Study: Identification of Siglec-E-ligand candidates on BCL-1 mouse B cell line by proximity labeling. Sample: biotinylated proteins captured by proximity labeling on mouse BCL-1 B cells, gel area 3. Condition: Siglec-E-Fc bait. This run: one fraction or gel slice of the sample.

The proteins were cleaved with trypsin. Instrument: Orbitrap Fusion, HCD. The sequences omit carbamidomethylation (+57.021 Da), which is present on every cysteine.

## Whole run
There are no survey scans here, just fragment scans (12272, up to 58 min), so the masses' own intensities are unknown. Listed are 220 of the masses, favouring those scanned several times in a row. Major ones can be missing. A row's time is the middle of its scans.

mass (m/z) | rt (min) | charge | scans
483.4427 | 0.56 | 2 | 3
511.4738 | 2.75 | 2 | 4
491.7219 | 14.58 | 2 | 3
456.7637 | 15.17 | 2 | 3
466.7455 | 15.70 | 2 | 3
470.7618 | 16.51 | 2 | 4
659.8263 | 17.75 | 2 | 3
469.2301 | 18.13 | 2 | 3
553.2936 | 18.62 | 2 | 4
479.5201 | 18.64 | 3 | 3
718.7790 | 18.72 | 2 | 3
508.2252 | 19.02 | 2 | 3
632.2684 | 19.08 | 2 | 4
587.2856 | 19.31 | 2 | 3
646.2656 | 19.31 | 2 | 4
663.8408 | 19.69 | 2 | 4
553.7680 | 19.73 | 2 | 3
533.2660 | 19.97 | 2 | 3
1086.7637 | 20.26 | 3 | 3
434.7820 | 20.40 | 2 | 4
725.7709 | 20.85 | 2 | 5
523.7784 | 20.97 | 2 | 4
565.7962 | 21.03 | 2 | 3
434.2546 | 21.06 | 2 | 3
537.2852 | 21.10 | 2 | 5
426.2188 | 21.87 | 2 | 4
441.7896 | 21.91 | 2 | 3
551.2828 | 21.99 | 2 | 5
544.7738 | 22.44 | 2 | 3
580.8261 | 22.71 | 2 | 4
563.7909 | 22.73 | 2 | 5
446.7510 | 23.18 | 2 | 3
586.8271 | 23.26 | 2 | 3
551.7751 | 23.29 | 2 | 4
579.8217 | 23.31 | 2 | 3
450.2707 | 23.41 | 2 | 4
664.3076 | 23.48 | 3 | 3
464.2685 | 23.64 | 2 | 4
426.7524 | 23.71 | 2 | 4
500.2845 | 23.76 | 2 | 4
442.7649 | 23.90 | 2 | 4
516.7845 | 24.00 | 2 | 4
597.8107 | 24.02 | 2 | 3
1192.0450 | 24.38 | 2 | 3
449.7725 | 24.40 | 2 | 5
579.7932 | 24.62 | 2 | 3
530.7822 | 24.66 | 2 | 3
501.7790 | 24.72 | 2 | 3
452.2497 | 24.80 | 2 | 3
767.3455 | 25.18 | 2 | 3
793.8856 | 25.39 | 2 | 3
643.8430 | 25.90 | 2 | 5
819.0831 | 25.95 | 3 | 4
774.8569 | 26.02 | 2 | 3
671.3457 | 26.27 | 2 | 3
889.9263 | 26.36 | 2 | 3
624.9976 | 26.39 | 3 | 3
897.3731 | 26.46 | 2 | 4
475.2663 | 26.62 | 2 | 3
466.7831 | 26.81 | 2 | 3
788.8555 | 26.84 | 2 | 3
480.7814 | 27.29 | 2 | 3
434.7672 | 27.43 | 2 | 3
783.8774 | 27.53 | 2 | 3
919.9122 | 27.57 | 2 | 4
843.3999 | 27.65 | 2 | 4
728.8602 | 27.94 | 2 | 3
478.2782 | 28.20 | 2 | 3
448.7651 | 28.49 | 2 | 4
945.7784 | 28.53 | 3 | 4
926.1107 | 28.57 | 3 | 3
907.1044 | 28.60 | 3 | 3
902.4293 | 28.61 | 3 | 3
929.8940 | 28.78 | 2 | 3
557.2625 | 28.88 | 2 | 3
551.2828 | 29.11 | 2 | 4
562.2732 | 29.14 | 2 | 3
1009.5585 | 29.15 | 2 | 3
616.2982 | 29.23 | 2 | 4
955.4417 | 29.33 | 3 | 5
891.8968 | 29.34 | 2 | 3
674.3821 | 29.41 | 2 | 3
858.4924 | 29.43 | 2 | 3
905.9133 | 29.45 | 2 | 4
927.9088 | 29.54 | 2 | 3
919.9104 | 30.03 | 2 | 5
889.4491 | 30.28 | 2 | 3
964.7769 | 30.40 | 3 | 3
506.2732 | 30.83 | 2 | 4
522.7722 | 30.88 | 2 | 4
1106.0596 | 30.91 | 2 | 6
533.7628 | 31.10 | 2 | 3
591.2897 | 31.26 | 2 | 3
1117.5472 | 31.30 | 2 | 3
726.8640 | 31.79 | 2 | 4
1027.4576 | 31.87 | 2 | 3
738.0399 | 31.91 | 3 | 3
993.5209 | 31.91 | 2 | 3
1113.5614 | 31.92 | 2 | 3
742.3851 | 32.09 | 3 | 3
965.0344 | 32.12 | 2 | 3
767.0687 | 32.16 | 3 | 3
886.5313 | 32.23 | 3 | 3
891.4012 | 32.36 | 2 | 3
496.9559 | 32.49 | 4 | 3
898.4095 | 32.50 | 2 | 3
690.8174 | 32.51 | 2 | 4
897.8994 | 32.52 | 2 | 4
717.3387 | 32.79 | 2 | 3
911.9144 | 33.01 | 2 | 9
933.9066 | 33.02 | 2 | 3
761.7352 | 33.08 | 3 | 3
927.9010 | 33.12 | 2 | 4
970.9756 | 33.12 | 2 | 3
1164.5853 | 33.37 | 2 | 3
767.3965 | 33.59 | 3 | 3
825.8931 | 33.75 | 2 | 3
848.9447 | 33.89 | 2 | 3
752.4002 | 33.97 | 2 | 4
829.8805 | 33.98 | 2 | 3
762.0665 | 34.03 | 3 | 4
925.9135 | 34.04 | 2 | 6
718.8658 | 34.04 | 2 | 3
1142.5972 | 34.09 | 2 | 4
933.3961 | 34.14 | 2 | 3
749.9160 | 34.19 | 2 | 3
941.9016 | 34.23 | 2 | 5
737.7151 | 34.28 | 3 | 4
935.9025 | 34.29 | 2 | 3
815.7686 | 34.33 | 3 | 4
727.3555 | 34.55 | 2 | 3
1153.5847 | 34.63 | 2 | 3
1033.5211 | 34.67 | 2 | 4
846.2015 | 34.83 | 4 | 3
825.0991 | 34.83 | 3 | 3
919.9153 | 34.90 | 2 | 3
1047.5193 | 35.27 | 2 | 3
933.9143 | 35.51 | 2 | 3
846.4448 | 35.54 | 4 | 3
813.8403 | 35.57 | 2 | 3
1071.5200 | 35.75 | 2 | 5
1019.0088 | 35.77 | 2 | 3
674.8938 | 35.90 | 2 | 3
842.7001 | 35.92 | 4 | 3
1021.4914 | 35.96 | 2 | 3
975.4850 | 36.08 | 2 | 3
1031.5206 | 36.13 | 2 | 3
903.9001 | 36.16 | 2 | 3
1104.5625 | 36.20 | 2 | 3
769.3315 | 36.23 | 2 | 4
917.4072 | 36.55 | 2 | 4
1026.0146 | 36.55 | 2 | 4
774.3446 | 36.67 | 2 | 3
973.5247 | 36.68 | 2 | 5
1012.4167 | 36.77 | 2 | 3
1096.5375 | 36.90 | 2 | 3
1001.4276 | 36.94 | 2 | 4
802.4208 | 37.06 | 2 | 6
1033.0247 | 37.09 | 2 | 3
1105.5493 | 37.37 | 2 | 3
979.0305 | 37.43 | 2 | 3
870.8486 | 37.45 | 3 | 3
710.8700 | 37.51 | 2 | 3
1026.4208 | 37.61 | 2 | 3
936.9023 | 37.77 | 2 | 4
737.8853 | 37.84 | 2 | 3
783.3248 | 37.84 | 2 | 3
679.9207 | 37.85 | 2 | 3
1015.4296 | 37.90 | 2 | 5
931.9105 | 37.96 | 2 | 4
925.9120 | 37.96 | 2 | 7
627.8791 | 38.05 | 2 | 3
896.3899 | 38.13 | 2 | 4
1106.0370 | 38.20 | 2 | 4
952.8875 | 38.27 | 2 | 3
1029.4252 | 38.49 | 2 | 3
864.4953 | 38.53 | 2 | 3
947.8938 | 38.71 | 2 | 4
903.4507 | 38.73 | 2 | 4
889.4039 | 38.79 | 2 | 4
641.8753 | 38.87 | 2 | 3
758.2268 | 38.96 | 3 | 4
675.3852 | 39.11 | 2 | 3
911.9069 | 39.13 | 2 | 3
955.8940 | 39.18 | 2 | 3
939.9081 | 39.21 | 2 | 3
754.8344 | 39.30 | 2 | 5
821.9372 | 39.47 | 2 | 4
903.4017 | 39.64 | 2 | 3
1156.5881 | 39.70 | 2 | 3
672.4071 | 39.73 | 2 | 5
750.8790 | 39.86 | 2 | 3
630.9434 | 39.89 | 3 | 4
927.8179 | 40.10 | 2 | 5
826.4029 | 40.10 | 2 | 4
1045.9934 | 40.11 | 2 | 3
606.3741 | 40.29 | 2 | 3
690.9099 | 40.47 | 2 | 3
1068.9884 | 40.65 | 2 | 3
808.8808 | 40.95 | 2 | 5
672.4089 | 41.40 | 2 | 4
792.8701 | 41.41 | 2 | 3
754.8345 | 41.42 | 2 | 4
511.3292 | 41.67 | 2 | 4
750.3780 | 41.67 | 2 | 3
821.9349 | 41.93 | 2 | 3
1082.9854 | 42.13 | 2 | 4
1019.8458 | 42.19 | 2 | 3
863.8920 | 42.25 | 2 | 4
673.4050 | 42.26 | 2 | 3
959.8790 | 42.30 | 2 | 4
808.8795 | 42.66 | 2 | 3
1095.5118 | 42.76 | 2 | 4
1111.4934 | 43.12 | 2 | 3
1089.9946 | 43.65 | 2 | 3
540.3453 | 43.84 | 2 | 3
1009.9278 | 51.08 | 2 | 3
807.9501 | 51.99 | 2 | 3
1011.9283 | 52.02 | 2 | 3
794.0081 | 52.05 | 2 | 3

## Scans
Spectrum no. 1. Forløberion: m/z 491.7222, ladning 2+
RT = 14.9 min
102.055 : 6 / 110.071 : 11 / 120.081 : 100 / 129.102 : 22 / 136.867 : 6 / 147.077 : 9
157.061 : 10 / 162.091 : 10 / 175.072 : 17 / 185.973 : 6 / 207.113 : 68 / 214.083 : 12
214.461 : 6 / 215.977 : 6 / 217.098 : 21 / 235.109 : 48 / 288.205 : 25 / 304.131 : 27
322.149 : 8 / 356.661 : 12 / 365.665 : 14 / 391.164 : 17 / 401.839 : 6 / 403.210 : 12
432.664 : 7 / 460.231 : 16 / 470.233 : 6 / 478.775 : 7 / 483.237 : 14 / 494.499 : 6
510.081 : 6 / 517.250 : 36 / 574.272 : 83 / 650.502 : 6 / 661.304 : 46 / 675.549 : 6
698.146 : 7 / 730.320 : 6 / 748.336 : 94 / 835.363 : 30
Proposed peptide: FSSSGGGGGGGR (confident)
Peaks accounted for:
* 120.081 = imm. F
* 147.077 = int(SS-CO)
* 157.061 = int(SS-H2O)
* 175.072 = int(SS)
* 207.113 = a2
* 217.098 = b2-H2O
* 235.109 = b2
* 304.131 = b3-H2O
* 322.149 = y9-H2O 2+
* 365.665 = y10-H2O 2+
* 391.164 = b4-H2O
* 403.210 = y5
* 460.231 = y6
* 517.250 = y7
* 574.272 = y8
* 661.304 = y9
* 730.320 = y10-H2O
* 748.336 = y10
* 835.363 = y11

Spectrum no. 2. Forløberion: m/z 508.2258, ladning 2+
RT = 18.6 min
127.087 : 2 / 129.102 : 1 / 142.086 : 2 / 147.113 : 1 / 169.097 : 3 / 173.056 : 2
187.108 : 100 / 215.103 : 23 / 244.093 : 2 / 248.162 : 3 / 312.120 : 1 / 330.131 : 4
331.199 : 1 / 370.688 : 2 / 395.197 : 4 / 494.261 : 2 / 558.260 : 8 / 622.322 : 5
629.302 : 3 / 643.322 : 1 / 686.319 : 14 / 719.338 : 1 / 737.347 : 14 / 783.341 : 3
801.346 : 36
Proposed peptide: DVDGAYM(ox)TK (confident)
Peaks accounted for:
* 129.102 = y1-H2O
* 147.113 = y1
* 173.056 = int(DG)
* 187.108 = a2
* 215.103 = b2
* 244.093 = int(DGA)
* 248.162 = y2
* 312.120 = b3-H2O
* 330.131 = b3
* 331.199 = y3-CH4SO
* 395.197 = y3
* 494.261 = y4-CH4SO
* 558.260 = y4
* 622.322 = y6-CH4SO
* 629.302 = y5
* 686.319 = y6
* 737.347 = y7-CH4SO
* 783.341 = y7-H2O
* 801.346 = y7

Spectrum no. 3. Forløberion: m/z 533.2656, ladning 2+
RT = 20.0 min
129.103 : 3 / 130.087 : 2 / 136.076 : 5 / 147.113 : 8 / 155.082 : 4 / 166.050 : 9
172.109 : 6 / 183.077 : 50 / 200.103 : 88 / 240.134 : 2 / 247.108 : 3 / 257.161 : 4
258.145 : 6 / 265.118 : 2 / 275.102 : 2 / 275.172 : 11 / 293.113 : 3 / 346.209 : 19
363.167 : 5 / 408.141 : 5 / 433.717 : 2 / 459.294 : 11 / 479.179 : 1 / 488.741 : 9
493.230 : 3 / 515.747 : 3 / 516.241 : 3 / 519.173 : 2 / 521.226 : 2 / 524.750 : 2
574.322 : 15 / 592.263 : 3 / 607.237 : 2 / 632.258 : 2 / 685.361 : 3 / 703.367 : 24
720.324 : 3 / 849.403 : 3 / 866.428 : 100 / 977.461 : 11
Proposed peptide: AQYEDIAQK (confident)
Peaks accounted for:
* 129.103 = y1-H2O
* 130.087 = y1-NH3
* 136.076 = imm. Y
* 147.113 = y1
* 172.109 = a2
* 183.077 = b2-NH3
* 200.103 = b2
* 257.161 = y2-H2O
* 258.145 = y2-NH3
* 265.118 = int(YE-CO)
* 275.102 = int(YE-H2O)
* 275.172 = y2
* 293.113 = int(YE)
* 346.209 = y3
* 363.167 = b3
* 408.141 = int(YED)
* 433.717 = y7 2+
* 459.294 = y4
* 488.741 = y8-H2O 2+
* 521.226 = int(YEDI)
* 524.750 = prec-NH3 2+
* 574.322 = y5
* 607.237 = b5
* 703.367 = y6
* 720.324 = b6
* 849.403 = y7-NH3
* 866.428 = y7
* 977.461 = y8-NH3

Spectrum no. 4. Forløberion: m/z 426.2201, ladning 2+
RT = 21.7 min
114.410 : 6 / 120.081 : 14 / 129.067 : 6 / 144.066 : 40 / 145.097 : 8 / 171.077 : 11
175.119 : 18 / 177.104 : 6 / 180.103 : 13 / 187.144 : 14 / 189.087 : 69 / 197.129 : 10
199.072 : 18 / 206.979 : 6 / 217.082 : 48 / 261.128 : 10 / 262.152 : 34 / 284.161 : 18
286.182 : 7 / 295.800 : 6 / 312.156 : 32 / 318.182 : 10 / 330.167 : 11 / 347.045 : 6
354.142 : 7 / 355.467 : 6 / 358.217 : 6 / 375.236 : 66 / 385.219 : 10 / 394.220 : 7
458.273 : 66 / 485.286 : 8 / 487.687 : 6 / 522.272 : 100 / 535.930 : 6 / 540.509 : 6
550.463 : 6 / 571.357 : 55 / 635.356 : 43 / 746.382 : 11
Proposed peptide: DTLM(ox)ISR (confident)
Peaks accounted for:
* 175.119 = y1
* 189.087 = a2
* 199.072 = b2-H2O
* 217.082 = b2
* 261.128 = int(LM(ox))
* 262.152 = y2
* 286.182 = y5-CH4SO 2+
* 312.156 = b3-H2O
* 318.182 = y5 2+
* 330.167 = b3
* 375.236 = y3
* 394.220 = prec-CH4SO 2+
* 458.273 = y4-CH4SO
* 522.272 = y4
* 571.357 = y5-CH4SO
* 635.356 = y5

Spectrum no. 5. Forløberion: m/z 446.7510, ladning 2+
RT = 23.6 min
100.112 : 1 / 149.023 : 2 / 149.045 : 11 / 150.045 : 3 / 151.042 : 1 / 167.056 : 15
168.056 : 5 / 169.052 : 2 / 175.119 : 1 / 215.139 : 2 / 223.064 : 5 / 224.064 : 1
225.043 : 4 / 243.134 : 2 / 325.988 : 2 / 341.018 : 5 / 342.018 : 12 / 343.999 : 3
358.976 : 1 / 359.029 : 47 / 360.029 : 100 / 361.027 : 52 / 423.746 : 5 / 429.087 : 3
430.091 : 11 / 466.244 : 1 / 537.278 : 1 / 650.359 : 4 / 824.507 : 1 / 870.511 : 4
Proposed peptide: LELAQYR (probable)
Peaks accounted for:
* 175.119 = y1
* 215.139 = a2
* 243.134 = b2
* 466.244 = y3
* 537.278 = y4
* 650.359 = y5

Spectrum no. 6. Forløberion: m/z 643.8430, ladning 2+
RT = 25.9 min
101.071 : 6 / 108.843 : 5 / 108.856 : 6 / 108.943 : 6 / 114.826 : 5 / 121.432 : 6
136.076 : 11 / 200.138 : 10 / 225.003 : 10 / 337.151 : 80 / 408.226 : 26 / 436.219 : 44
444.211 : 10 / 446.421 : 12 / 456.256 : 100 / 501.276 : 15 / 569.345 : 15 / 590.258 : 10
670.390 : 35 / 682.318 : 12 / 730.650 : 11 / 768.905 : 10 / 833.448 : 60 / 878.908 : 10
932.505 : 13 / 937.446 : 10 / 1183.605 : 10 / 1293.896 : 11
Proposed peptide: EPQVYTLPPSR (confident)
Peaks accounted for:
* 101.071 = imm. Q
* 136.076 = imm. Y
* 337.151 = b3-H2O
* 408.226 = y7-H2O 2+
* 436.219 = b4-H2O
* 456.256 = y4
* 569.345 = y5
* 670.390 = y6
* 833.448 = y7
* 932.505 = y8

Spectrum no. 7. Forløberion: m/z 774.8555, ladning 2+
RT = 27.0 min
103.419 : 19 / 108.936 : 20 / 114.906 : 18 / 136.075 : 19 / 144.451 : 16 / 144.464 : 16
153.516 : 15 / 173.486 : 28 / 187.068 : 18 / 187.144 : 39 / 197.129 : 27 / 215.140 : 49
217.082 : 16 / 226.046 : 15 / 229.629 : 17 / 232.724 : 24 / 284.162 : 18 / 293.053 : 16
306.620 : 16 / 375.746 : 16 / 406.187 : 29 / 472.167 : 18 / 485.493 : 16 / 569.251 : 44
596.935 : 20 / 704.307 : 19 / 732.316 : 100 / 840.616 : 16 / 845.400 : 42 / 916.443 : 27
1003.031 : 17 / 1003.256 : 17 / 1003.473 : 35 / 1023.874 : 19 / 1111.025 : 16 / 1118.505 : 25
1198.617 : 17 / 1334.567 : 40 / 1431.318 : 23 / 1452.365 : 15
Proposed peptide: LTSEDSAIYYCAR (confident)
Peaks accounted for:
* 136.075 = imm. Y
* 187.144 = a2
* 197.129 = b2-H2O
* 215.140 = b2
* 217.082 = int(SE)
* 284.162 = b3-H2O
* 406.187 = y3
* 569.251 = y4
* 704.307 = b7
* 732.316 = y5
* 845.400 = y6
* 916.443 = y7
* 1003.473 = y8
* 1118.505 = y9
* 1334.567 = y11

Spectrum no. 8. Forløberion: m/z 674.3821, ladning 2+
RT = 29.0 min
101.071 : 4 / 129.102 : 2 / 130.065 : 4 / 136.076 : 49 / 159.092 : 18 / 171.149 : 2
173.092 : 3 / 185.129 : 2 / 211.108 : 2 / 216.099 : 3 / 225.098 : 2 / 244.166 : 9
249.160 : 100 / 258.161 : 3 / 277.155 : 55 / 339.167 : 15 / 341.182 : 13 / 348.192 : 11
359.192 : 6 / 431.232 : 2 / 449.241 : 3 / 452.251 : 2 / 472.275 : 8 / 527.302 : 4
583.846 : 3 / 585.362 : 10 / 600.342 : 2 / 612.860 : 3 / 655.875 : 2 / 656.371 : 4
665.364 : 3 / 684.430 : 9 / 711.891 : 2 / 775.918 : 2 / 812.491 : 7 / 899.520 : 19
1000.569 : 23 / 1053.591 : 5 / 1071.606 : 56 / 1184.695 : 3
Proposed peptide: YLATSQVLLS(fo)PK (probable)
Peaks accounted for:
* 101.071 = imm. Q
* 129.102 = y1-H2O
* 136.076 = imm. Y
* 173.092 = int(AT)
* 185.129 = int(LA)
* 216.099 = int(SQ)
* 244.166 = y2
* 249.160 = a2
* 277.155 = b2
* 341.182 = y3-H2O
* 348.192 = b3
* 359.192 = y3
* 431.232 = b4-H2O
* 449.241 = b4
* 472.275 = y4
* 527.302 = y10-H2O 2+
* 583.846 = y11-H2O 2+
* 585.362 = y5
* 684.430 = y6
* 812.491 = y7
* 899.520 = y8
* 1000.569 = y9
* 1053.591 = y10-H2O
* 1071.606 = y10
* 1184.695 = y11

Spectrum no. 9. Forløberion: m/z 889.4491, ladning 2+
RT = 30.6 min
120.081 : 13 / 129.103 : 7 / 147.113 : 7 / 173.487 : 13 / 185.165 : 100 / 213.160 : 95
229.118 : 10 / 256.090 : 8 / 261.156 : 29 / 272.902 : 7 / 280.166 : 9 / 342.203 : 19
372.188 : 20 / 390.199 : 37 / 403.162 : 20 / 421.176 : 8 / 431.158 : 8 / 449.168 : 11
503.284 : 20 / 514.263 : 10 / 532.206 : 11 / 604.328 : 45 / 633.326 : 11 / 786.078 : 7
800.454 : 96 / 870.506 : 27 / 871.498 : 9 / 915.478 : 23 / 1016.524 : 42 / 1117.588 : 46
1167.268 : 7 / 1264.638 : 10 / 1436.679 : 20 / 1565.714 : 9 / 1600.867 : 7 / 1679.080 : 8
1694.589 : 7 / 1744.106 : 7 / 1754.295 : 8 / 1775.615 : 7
Proposed peptide: LVES(fo)GFTTDPVTIENK (probable)
Peaks accounted for:
* 120.081 = imm. F
* 129.103 = y1-H2O
* 147.113 = y1
* 185.165 = a2
* 213.160 = b2
* 229.118 = int(VE)
* 261.156 = y2
* 342.203 = b3
* 372.188 = y3-H2O
* 390.199 = y3
* 449.168 = int(ES(fo)GF)
* 503.284 = y4
* 604.328 = y5
* 800.454 = y7
* 915.478 = y8
* 1016.524 = y9
* 1117.588 = y10
* 1264.638 = y11
* 1436.679 = y13
* 1565.714 = y14

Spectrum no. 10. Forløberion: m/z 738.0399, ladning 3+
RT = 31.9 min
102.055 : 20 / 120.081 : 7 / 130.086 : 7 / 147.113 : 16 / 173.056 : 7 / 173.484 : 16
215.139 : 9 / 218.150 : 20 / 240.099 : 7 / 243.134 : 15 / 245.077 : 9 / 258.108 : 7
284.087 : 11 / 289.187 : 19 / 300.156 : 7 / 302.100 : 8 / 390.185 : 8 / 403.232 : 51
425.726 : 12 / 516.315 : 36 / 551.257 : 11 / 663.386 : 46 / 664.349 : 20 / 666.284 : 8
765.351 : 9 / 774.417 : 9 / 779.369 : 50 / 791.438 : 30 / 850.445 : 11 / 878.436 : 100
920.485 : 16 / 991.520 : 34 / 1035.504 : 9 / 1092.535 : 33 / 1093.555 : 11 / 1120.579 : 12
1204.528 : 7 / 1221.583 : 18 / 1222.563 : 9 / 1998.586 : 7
Proposed peptide: LGEHNIDVLEGN(deam)EQFINAAK (confident)
Peaks accounted for:
* 102.055 = imm. E
* 120.081 = imm. F
* 130.086 = y1-NH3
* 147.113 = y1
* 173.056 = int(GN(deam))
* 215.139 = int(LE-CO)
* 218.150 = y2
* 240.099 = int(EQ-H2O)
* 243.134 = int(LE)
* 245.077 = int(N(deam)E)
* 258.108 = int(EQ)
* 284.087 = int(EGN(deam)-H2O)
* 289.187 = y3
* 300.156 = b3
* 302.100 = int(EGN(deam))
* 390.185 = b7 2+
* 403.232 = y4
* 516.315 = y5
* 551.257 = b5
* 663.386 = y6
* 664.349 = b6
* 774.417 = y7-NH3
* 779.369 = b7
* 791.438 = y7
* 850.445 = a8
* 878.436 = b8
* 920.485 = y8
* 991.520 = b9
* 1035.504 = y9
* 1092.535 = y10
* 1221.583 = y11

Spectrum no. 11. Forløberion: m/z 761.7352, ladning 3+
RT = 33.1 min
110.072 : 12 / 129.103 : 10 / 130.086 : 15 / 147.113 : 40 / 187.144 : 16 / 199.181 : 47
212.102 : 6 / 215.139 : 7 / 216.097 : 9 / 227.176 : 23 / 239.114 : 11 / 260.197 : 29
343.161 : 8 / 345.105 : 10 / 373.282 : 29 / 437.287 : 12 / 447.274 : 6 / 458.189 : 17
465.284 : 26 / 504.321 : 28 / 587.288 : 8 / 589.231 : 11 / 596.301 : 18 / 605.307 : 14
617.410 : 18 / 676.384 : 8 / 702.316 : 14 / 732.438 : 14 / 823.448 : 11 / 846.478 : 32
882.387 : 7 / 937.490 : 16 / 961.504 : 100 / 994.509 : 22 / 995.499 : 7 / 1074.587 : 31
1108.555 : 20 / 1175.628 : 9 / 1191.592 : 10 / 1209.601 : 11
Proposed peptide: IITHPNFNGNTLDNDIMLIK (confident)
Peaks accounted for:
* 110.072 = imm. H
* 129.103 = y1-H2O
* 130.086 = y1-NH3
* 147.113 = y1
* 187.144 = y3 2+
* 199.181 = a2
* 212.102 = int(PN)
* 215.139 = int(IT)
* 216.097 = int(NT)
* 227.176 = b2
* 239.114 = int(TH)
* 260.197 = y2
* 343.161 = int(LDN)
* 345.105 = int(DND)
* 373.282 = y3
* 437.287 = a4
* 447.274 = b4-H2O
* 458.189 = int(LDND)
* 465.284 = b4
* 504.321 = y4
* 596.301 = b11-H2O 2+
* 605.307 = b11 2+
* 617.410 = y5
* 676.384 = b6
* 732.438 = y6
* 823.448 = b7
* 846.478 = y7
* 937.490 = b8
* 961.504 = y8
* 994.509 = b9
* 1074.587 = y9
* 1108.555 = b10
* 1175.628 = y10
* 1191.592 = b11-H2O
* 1209.601 = b11

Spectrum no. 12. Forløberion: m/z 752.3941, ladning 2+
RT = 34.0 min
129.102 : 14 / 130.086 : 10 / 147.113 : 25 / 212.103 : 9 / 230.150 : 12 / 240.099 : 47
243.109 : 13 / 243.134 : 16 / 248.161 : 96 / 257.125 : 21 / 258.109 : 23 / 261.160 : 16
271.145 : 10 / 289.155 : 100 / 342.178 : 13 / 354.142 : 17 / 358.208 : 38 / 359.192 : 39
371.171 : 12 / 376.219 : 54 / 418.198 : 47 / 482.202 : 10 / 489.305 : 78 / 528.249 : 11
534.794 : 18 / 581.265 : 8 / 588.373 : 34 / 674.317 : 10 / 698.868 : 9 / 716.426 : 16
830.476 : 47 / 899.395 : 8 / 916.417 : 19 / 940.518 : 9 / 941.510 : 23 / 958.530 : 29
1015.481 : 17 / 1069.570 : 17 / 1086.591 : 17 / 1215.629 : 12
Proposed peptide: (fo)-FLEQQNQVLQTK (likely)
Peaks accounted for:
* 129.102 = y1-H2O
* 130.086 = y1-NH3
* 147.113 = y1
* 230.150 = y2-H2O
* 240.099 = int(EQ-H2O)
* 243.109 = int(QN)
* 243.134 = int(LE)
* 248.161 = y2
* 257.125 = int(QQ)
* 258.109 = int(EQ)
* 261.160 = a2
* 271.145 = b2-H2O
* 289.155 = b2
* 342.178 = int(NQV)
* 358.208 = y3-H2O
* 359.192 = y3-NH3
* 376.219 = y3
* 418.198 = b3
* 489.305 = y4
* 528.249 = b4-H2O
* 534.794 = y9-H2O 2+
* 588.373 = y5
* 674.317 = b5
* 716.426 = y6
* 830.476 = y7
* 899.395 = b7-NH3
* 916.417 = b7
* 940.518 = y8-H2O
* 941.510 = y8-NH3
* 958.530 = y8
* 1015.481 = b8
* 1069.570 = y9-NH3
* 1086.591 = y9
* 1215.629 = y10

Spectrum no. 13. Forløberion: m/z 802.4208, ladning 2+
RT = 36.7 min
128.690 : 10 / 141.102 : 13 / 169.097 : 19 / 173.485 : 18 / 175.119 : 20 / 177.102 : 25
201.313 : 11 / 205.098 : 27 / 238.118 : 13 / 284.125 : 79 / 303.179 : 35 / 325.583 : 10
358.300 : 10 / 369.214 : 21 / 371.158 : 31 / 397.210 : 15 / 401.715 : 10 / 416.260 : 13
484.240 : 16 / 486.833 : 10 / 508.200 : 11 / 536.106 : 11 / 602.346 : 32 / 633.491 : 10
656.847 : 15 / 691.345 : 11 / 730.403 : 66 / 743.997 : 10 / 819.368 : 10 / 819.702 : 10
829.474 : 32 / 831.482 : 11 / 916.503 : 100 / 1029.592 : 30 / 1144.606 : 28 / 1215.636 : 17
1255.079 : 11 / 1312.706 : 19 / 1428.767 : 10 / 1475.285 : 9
Proposed peptide: GFSPADISVQWLQR (confident)
Peaks accounted for:
* 141.102 = int(PA-CO)
* 169.097 = int(PA)
* 175.119 = y1
* 177.102 = a2
* 205.098 = b2
* 284.125 = int(PAD)
* 303.179 = y2
* 371.158 = int(SPAD)
* 397.210 = int(PADI)
* 416.260 = y3
* 484.240 = int(PADIS)
* 602.346 = y4
* 656.847 = y11 2+
* 730.403 = y5
* 829.474 = y6
* 916.503 = y7
* 1029.592 = y8
* 1144.606 = y9
* 1215.636 = y10
* 1312.706 = y11

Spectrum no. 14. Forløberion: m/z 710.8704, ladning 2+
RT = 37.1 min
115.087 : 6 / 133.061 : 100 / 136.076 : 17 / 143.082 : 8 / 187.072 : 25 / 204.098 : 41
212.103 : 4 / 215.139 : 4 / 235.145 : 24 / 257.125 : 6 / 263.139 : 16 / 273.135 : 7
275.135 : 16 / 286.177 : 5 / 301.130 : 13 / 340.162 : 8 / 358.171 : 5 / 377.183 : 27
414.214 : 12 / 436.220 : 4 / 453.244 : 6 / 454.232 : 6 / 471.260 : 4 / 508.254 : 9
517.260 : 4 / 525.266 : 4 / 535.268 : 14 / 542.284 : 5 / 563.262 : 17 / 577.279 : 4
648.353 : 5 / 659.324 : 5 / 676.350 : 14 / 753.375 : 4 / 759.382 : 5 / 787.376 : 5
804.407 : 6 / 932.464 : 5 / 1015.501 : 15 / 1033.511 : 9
Proposed peptide: YVNWIQQTIAAN (confident)
Peaks accounted for:
* 115.087 = int(AA-CO)
* 133.061 = y1
* 136.076 = imm. Y
* 143.082 = int(AA)
* 187.072 = y2-NH3
* 204.098 = y2
* 215.139 = int(TI)
* 235.145 = a2
* 257.125 = y3-H2O
* 263.139 = b2
* 273.135 = int(NW-CO)
* 275.135 = y3
* 286.177 = int(TIA)
* 301.130 = int(NW)
* 340.162 = int(QQT-H2O)
* 358.171 = int(QQT)
* 377.183 = b3
* 414.214 = int(NWI)
* 471.260 = y5-H2O
* 535.268 = a4
* 563.262 = b4
* 648.353 = a5
* 659.324 = b5-NH3
* 676.350 = b5
* 787.376 = b6-NH3
* 804.407 = b6
* 932.464 = b7
* 1015.501 = b8-H2O
* 1033.511 = b8

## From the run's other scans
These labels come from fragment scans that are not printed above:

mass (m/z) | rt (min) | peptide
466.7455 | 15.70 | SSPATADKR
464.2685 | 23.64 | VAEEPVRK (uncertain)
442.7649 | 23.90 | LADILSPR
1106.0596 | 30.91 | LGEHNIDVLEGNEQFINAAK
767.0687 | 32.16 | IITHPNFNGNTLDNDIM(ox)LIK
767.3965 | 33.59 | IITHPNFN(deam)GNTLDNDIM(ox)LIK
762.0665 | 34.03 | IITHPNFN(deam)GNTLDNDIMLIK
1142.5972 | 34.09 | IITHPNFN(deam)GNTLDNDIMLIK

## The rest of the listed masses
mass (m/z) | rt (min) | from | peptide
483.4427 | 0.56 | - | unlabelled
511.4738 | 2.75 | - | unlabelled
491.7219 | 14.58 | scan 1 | FSSSGGGGGGGR
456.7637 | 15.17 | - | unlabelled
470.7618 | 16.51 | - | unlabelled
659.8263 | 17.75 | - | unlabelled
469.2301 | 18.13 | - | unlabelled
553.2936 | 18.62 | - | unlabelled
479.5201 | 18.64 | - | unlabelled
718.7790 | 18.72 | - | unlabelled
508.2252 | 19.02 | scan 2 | DVDGAYM(ox)TK
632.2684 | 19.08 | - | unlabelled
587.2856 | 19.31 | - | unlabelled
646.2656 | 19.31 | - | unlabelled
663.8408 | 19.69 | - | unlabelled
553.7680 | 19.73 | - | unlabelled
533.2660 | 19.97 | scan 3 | AQYEDIAQK
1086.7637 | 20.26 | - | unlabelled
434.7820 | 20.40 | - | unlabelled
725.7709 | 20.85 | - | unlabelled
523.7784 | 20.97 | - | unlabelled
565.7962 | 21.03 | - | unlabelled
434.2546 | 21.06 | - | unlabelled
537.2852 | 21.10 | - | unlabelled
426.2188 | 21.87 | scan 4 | DTLM(ox)ISR
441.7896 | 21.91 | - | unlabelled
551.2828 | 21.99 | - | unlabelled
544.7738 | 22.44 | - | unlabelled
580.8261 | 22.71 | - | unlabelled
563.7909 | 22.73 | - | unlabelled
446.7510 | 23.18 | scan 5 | LELAQYR
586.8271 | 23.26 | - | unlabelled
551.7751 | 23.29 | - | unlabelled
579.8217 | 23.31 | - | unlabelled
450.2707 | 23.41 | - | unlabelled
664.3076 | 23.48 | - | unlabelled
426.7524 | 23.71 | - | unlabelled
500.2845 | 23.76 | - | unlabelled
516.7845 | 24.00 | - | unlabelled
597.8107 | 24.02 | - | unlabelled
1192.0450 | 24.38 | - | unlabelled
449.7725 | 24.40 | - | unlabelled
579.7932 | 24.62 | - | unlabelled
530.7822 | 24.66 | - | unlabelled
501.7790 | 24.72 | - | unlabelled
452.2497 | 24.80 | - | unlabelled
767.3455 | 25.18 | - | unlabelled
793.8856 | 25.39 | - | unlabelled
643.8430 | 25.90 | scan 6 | EPQVYTLPPSR
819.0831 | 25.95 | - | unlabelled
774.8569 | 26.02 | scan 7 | LTSEDSAIYYCAR
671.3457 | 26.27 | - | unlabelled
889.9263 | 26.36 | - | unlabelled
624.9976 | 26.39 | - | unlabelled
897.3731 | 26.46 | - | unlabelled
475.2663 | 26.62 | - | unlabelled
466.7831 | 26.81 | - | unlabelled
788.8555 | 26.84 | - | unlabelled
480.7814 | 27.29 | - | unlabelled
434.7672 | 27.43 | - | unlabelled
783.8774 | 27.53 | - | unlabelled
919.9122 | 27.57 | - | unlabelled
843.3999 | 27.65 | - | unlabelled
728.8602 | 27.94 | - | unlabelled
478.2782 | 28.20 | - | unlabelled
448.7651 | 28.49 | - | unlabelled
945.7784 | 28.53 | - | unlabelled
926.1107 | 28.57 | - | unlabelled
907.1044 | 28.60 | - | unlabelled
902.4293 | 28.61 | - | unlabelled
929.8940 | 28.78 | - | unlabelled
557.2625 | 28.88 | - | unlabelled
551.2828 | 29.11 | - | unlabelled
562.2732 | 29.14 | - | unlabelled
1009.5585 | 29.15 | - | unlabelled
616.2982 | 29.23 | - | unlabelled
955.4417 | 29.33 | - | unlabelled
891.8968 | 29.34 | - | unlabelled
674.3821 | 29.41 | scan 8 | YLATSQVLLS(fo)PK
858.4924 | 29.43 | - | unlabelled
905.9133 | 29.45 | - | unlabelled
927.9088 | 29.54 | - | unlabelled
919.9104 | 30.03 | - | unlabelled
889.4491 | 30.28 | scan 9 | LVES(fo)GFTTDPVTIENK
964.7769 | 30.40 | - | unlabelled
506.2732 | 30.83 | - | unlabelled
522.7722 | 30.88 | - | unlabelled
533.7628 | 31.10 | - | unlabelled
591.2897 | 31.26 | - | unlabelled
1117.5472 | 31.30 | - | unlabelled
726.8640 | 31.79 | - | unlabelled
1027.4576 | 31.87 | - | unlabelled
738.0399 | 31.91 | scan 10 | LGEHNIDVLEGN(deam)EQFINAAK
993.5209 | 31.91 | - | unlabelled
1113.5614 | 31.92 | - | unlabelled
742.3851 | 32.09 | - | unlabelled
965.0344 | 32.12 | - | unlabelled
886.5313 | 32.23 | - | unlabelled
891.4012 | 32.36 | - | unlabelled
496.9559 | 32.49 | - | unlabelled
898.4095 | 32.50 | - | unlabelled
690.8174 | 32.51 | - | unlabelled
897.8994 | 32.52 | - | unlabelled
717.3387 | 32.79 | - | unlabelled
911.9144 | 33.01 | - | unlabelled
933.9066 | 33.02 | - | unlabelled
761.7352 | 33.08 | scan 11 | IITHPNFNGNTLDNDIMLIK
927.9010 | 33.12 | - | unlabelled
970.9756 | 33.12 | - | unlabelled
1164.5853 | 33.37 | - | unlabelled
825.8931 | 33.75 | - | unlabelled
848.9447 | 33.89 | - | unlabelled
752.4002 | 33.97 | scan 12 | (fo)-FLEQQNQVLQTK (uncertain)
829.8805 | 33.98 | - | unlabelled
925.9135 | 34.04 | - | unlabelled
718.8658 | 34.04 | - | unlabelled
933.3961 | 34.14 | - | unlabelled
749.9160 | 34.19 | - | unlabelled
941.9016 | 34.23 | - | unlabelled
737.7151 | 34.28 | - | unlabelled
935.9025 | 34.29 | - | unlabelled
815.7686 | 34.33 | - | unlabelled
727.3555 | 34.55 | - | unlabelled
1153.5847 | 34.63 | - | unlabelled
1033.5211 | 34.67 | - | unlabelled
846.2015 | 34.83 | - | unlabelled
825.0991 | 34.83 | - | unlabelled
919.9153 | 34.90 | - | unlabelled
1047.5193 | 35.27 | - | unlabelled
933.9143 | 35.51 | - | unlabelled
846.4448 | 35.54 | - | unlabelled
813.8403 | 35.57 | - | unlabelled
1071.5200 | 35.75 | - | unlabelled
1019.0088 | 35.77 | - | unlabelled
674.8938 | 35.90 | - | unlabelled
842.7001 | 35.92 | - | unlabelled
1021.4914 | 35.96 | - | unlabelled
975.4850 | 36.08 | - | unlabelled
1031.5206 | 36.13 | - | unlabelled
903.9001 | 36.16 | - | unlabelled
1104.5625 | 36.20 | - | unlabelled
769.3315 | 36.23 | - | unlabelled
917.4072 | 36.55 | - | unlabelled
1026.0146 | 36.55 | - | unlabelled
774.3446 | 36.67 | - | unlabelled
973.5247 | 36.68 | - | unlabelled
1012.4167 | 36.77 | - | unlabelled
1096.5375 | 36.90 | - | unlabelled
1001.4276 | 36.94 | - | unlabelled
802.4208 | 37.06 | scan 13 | GFSPADISVQWLQR
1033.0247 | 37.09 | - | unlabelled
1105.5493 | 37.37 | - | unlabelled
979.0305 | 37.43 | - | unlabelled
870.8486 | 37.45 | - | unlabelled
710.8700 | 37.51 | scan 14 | YVNWIQQTIAAN
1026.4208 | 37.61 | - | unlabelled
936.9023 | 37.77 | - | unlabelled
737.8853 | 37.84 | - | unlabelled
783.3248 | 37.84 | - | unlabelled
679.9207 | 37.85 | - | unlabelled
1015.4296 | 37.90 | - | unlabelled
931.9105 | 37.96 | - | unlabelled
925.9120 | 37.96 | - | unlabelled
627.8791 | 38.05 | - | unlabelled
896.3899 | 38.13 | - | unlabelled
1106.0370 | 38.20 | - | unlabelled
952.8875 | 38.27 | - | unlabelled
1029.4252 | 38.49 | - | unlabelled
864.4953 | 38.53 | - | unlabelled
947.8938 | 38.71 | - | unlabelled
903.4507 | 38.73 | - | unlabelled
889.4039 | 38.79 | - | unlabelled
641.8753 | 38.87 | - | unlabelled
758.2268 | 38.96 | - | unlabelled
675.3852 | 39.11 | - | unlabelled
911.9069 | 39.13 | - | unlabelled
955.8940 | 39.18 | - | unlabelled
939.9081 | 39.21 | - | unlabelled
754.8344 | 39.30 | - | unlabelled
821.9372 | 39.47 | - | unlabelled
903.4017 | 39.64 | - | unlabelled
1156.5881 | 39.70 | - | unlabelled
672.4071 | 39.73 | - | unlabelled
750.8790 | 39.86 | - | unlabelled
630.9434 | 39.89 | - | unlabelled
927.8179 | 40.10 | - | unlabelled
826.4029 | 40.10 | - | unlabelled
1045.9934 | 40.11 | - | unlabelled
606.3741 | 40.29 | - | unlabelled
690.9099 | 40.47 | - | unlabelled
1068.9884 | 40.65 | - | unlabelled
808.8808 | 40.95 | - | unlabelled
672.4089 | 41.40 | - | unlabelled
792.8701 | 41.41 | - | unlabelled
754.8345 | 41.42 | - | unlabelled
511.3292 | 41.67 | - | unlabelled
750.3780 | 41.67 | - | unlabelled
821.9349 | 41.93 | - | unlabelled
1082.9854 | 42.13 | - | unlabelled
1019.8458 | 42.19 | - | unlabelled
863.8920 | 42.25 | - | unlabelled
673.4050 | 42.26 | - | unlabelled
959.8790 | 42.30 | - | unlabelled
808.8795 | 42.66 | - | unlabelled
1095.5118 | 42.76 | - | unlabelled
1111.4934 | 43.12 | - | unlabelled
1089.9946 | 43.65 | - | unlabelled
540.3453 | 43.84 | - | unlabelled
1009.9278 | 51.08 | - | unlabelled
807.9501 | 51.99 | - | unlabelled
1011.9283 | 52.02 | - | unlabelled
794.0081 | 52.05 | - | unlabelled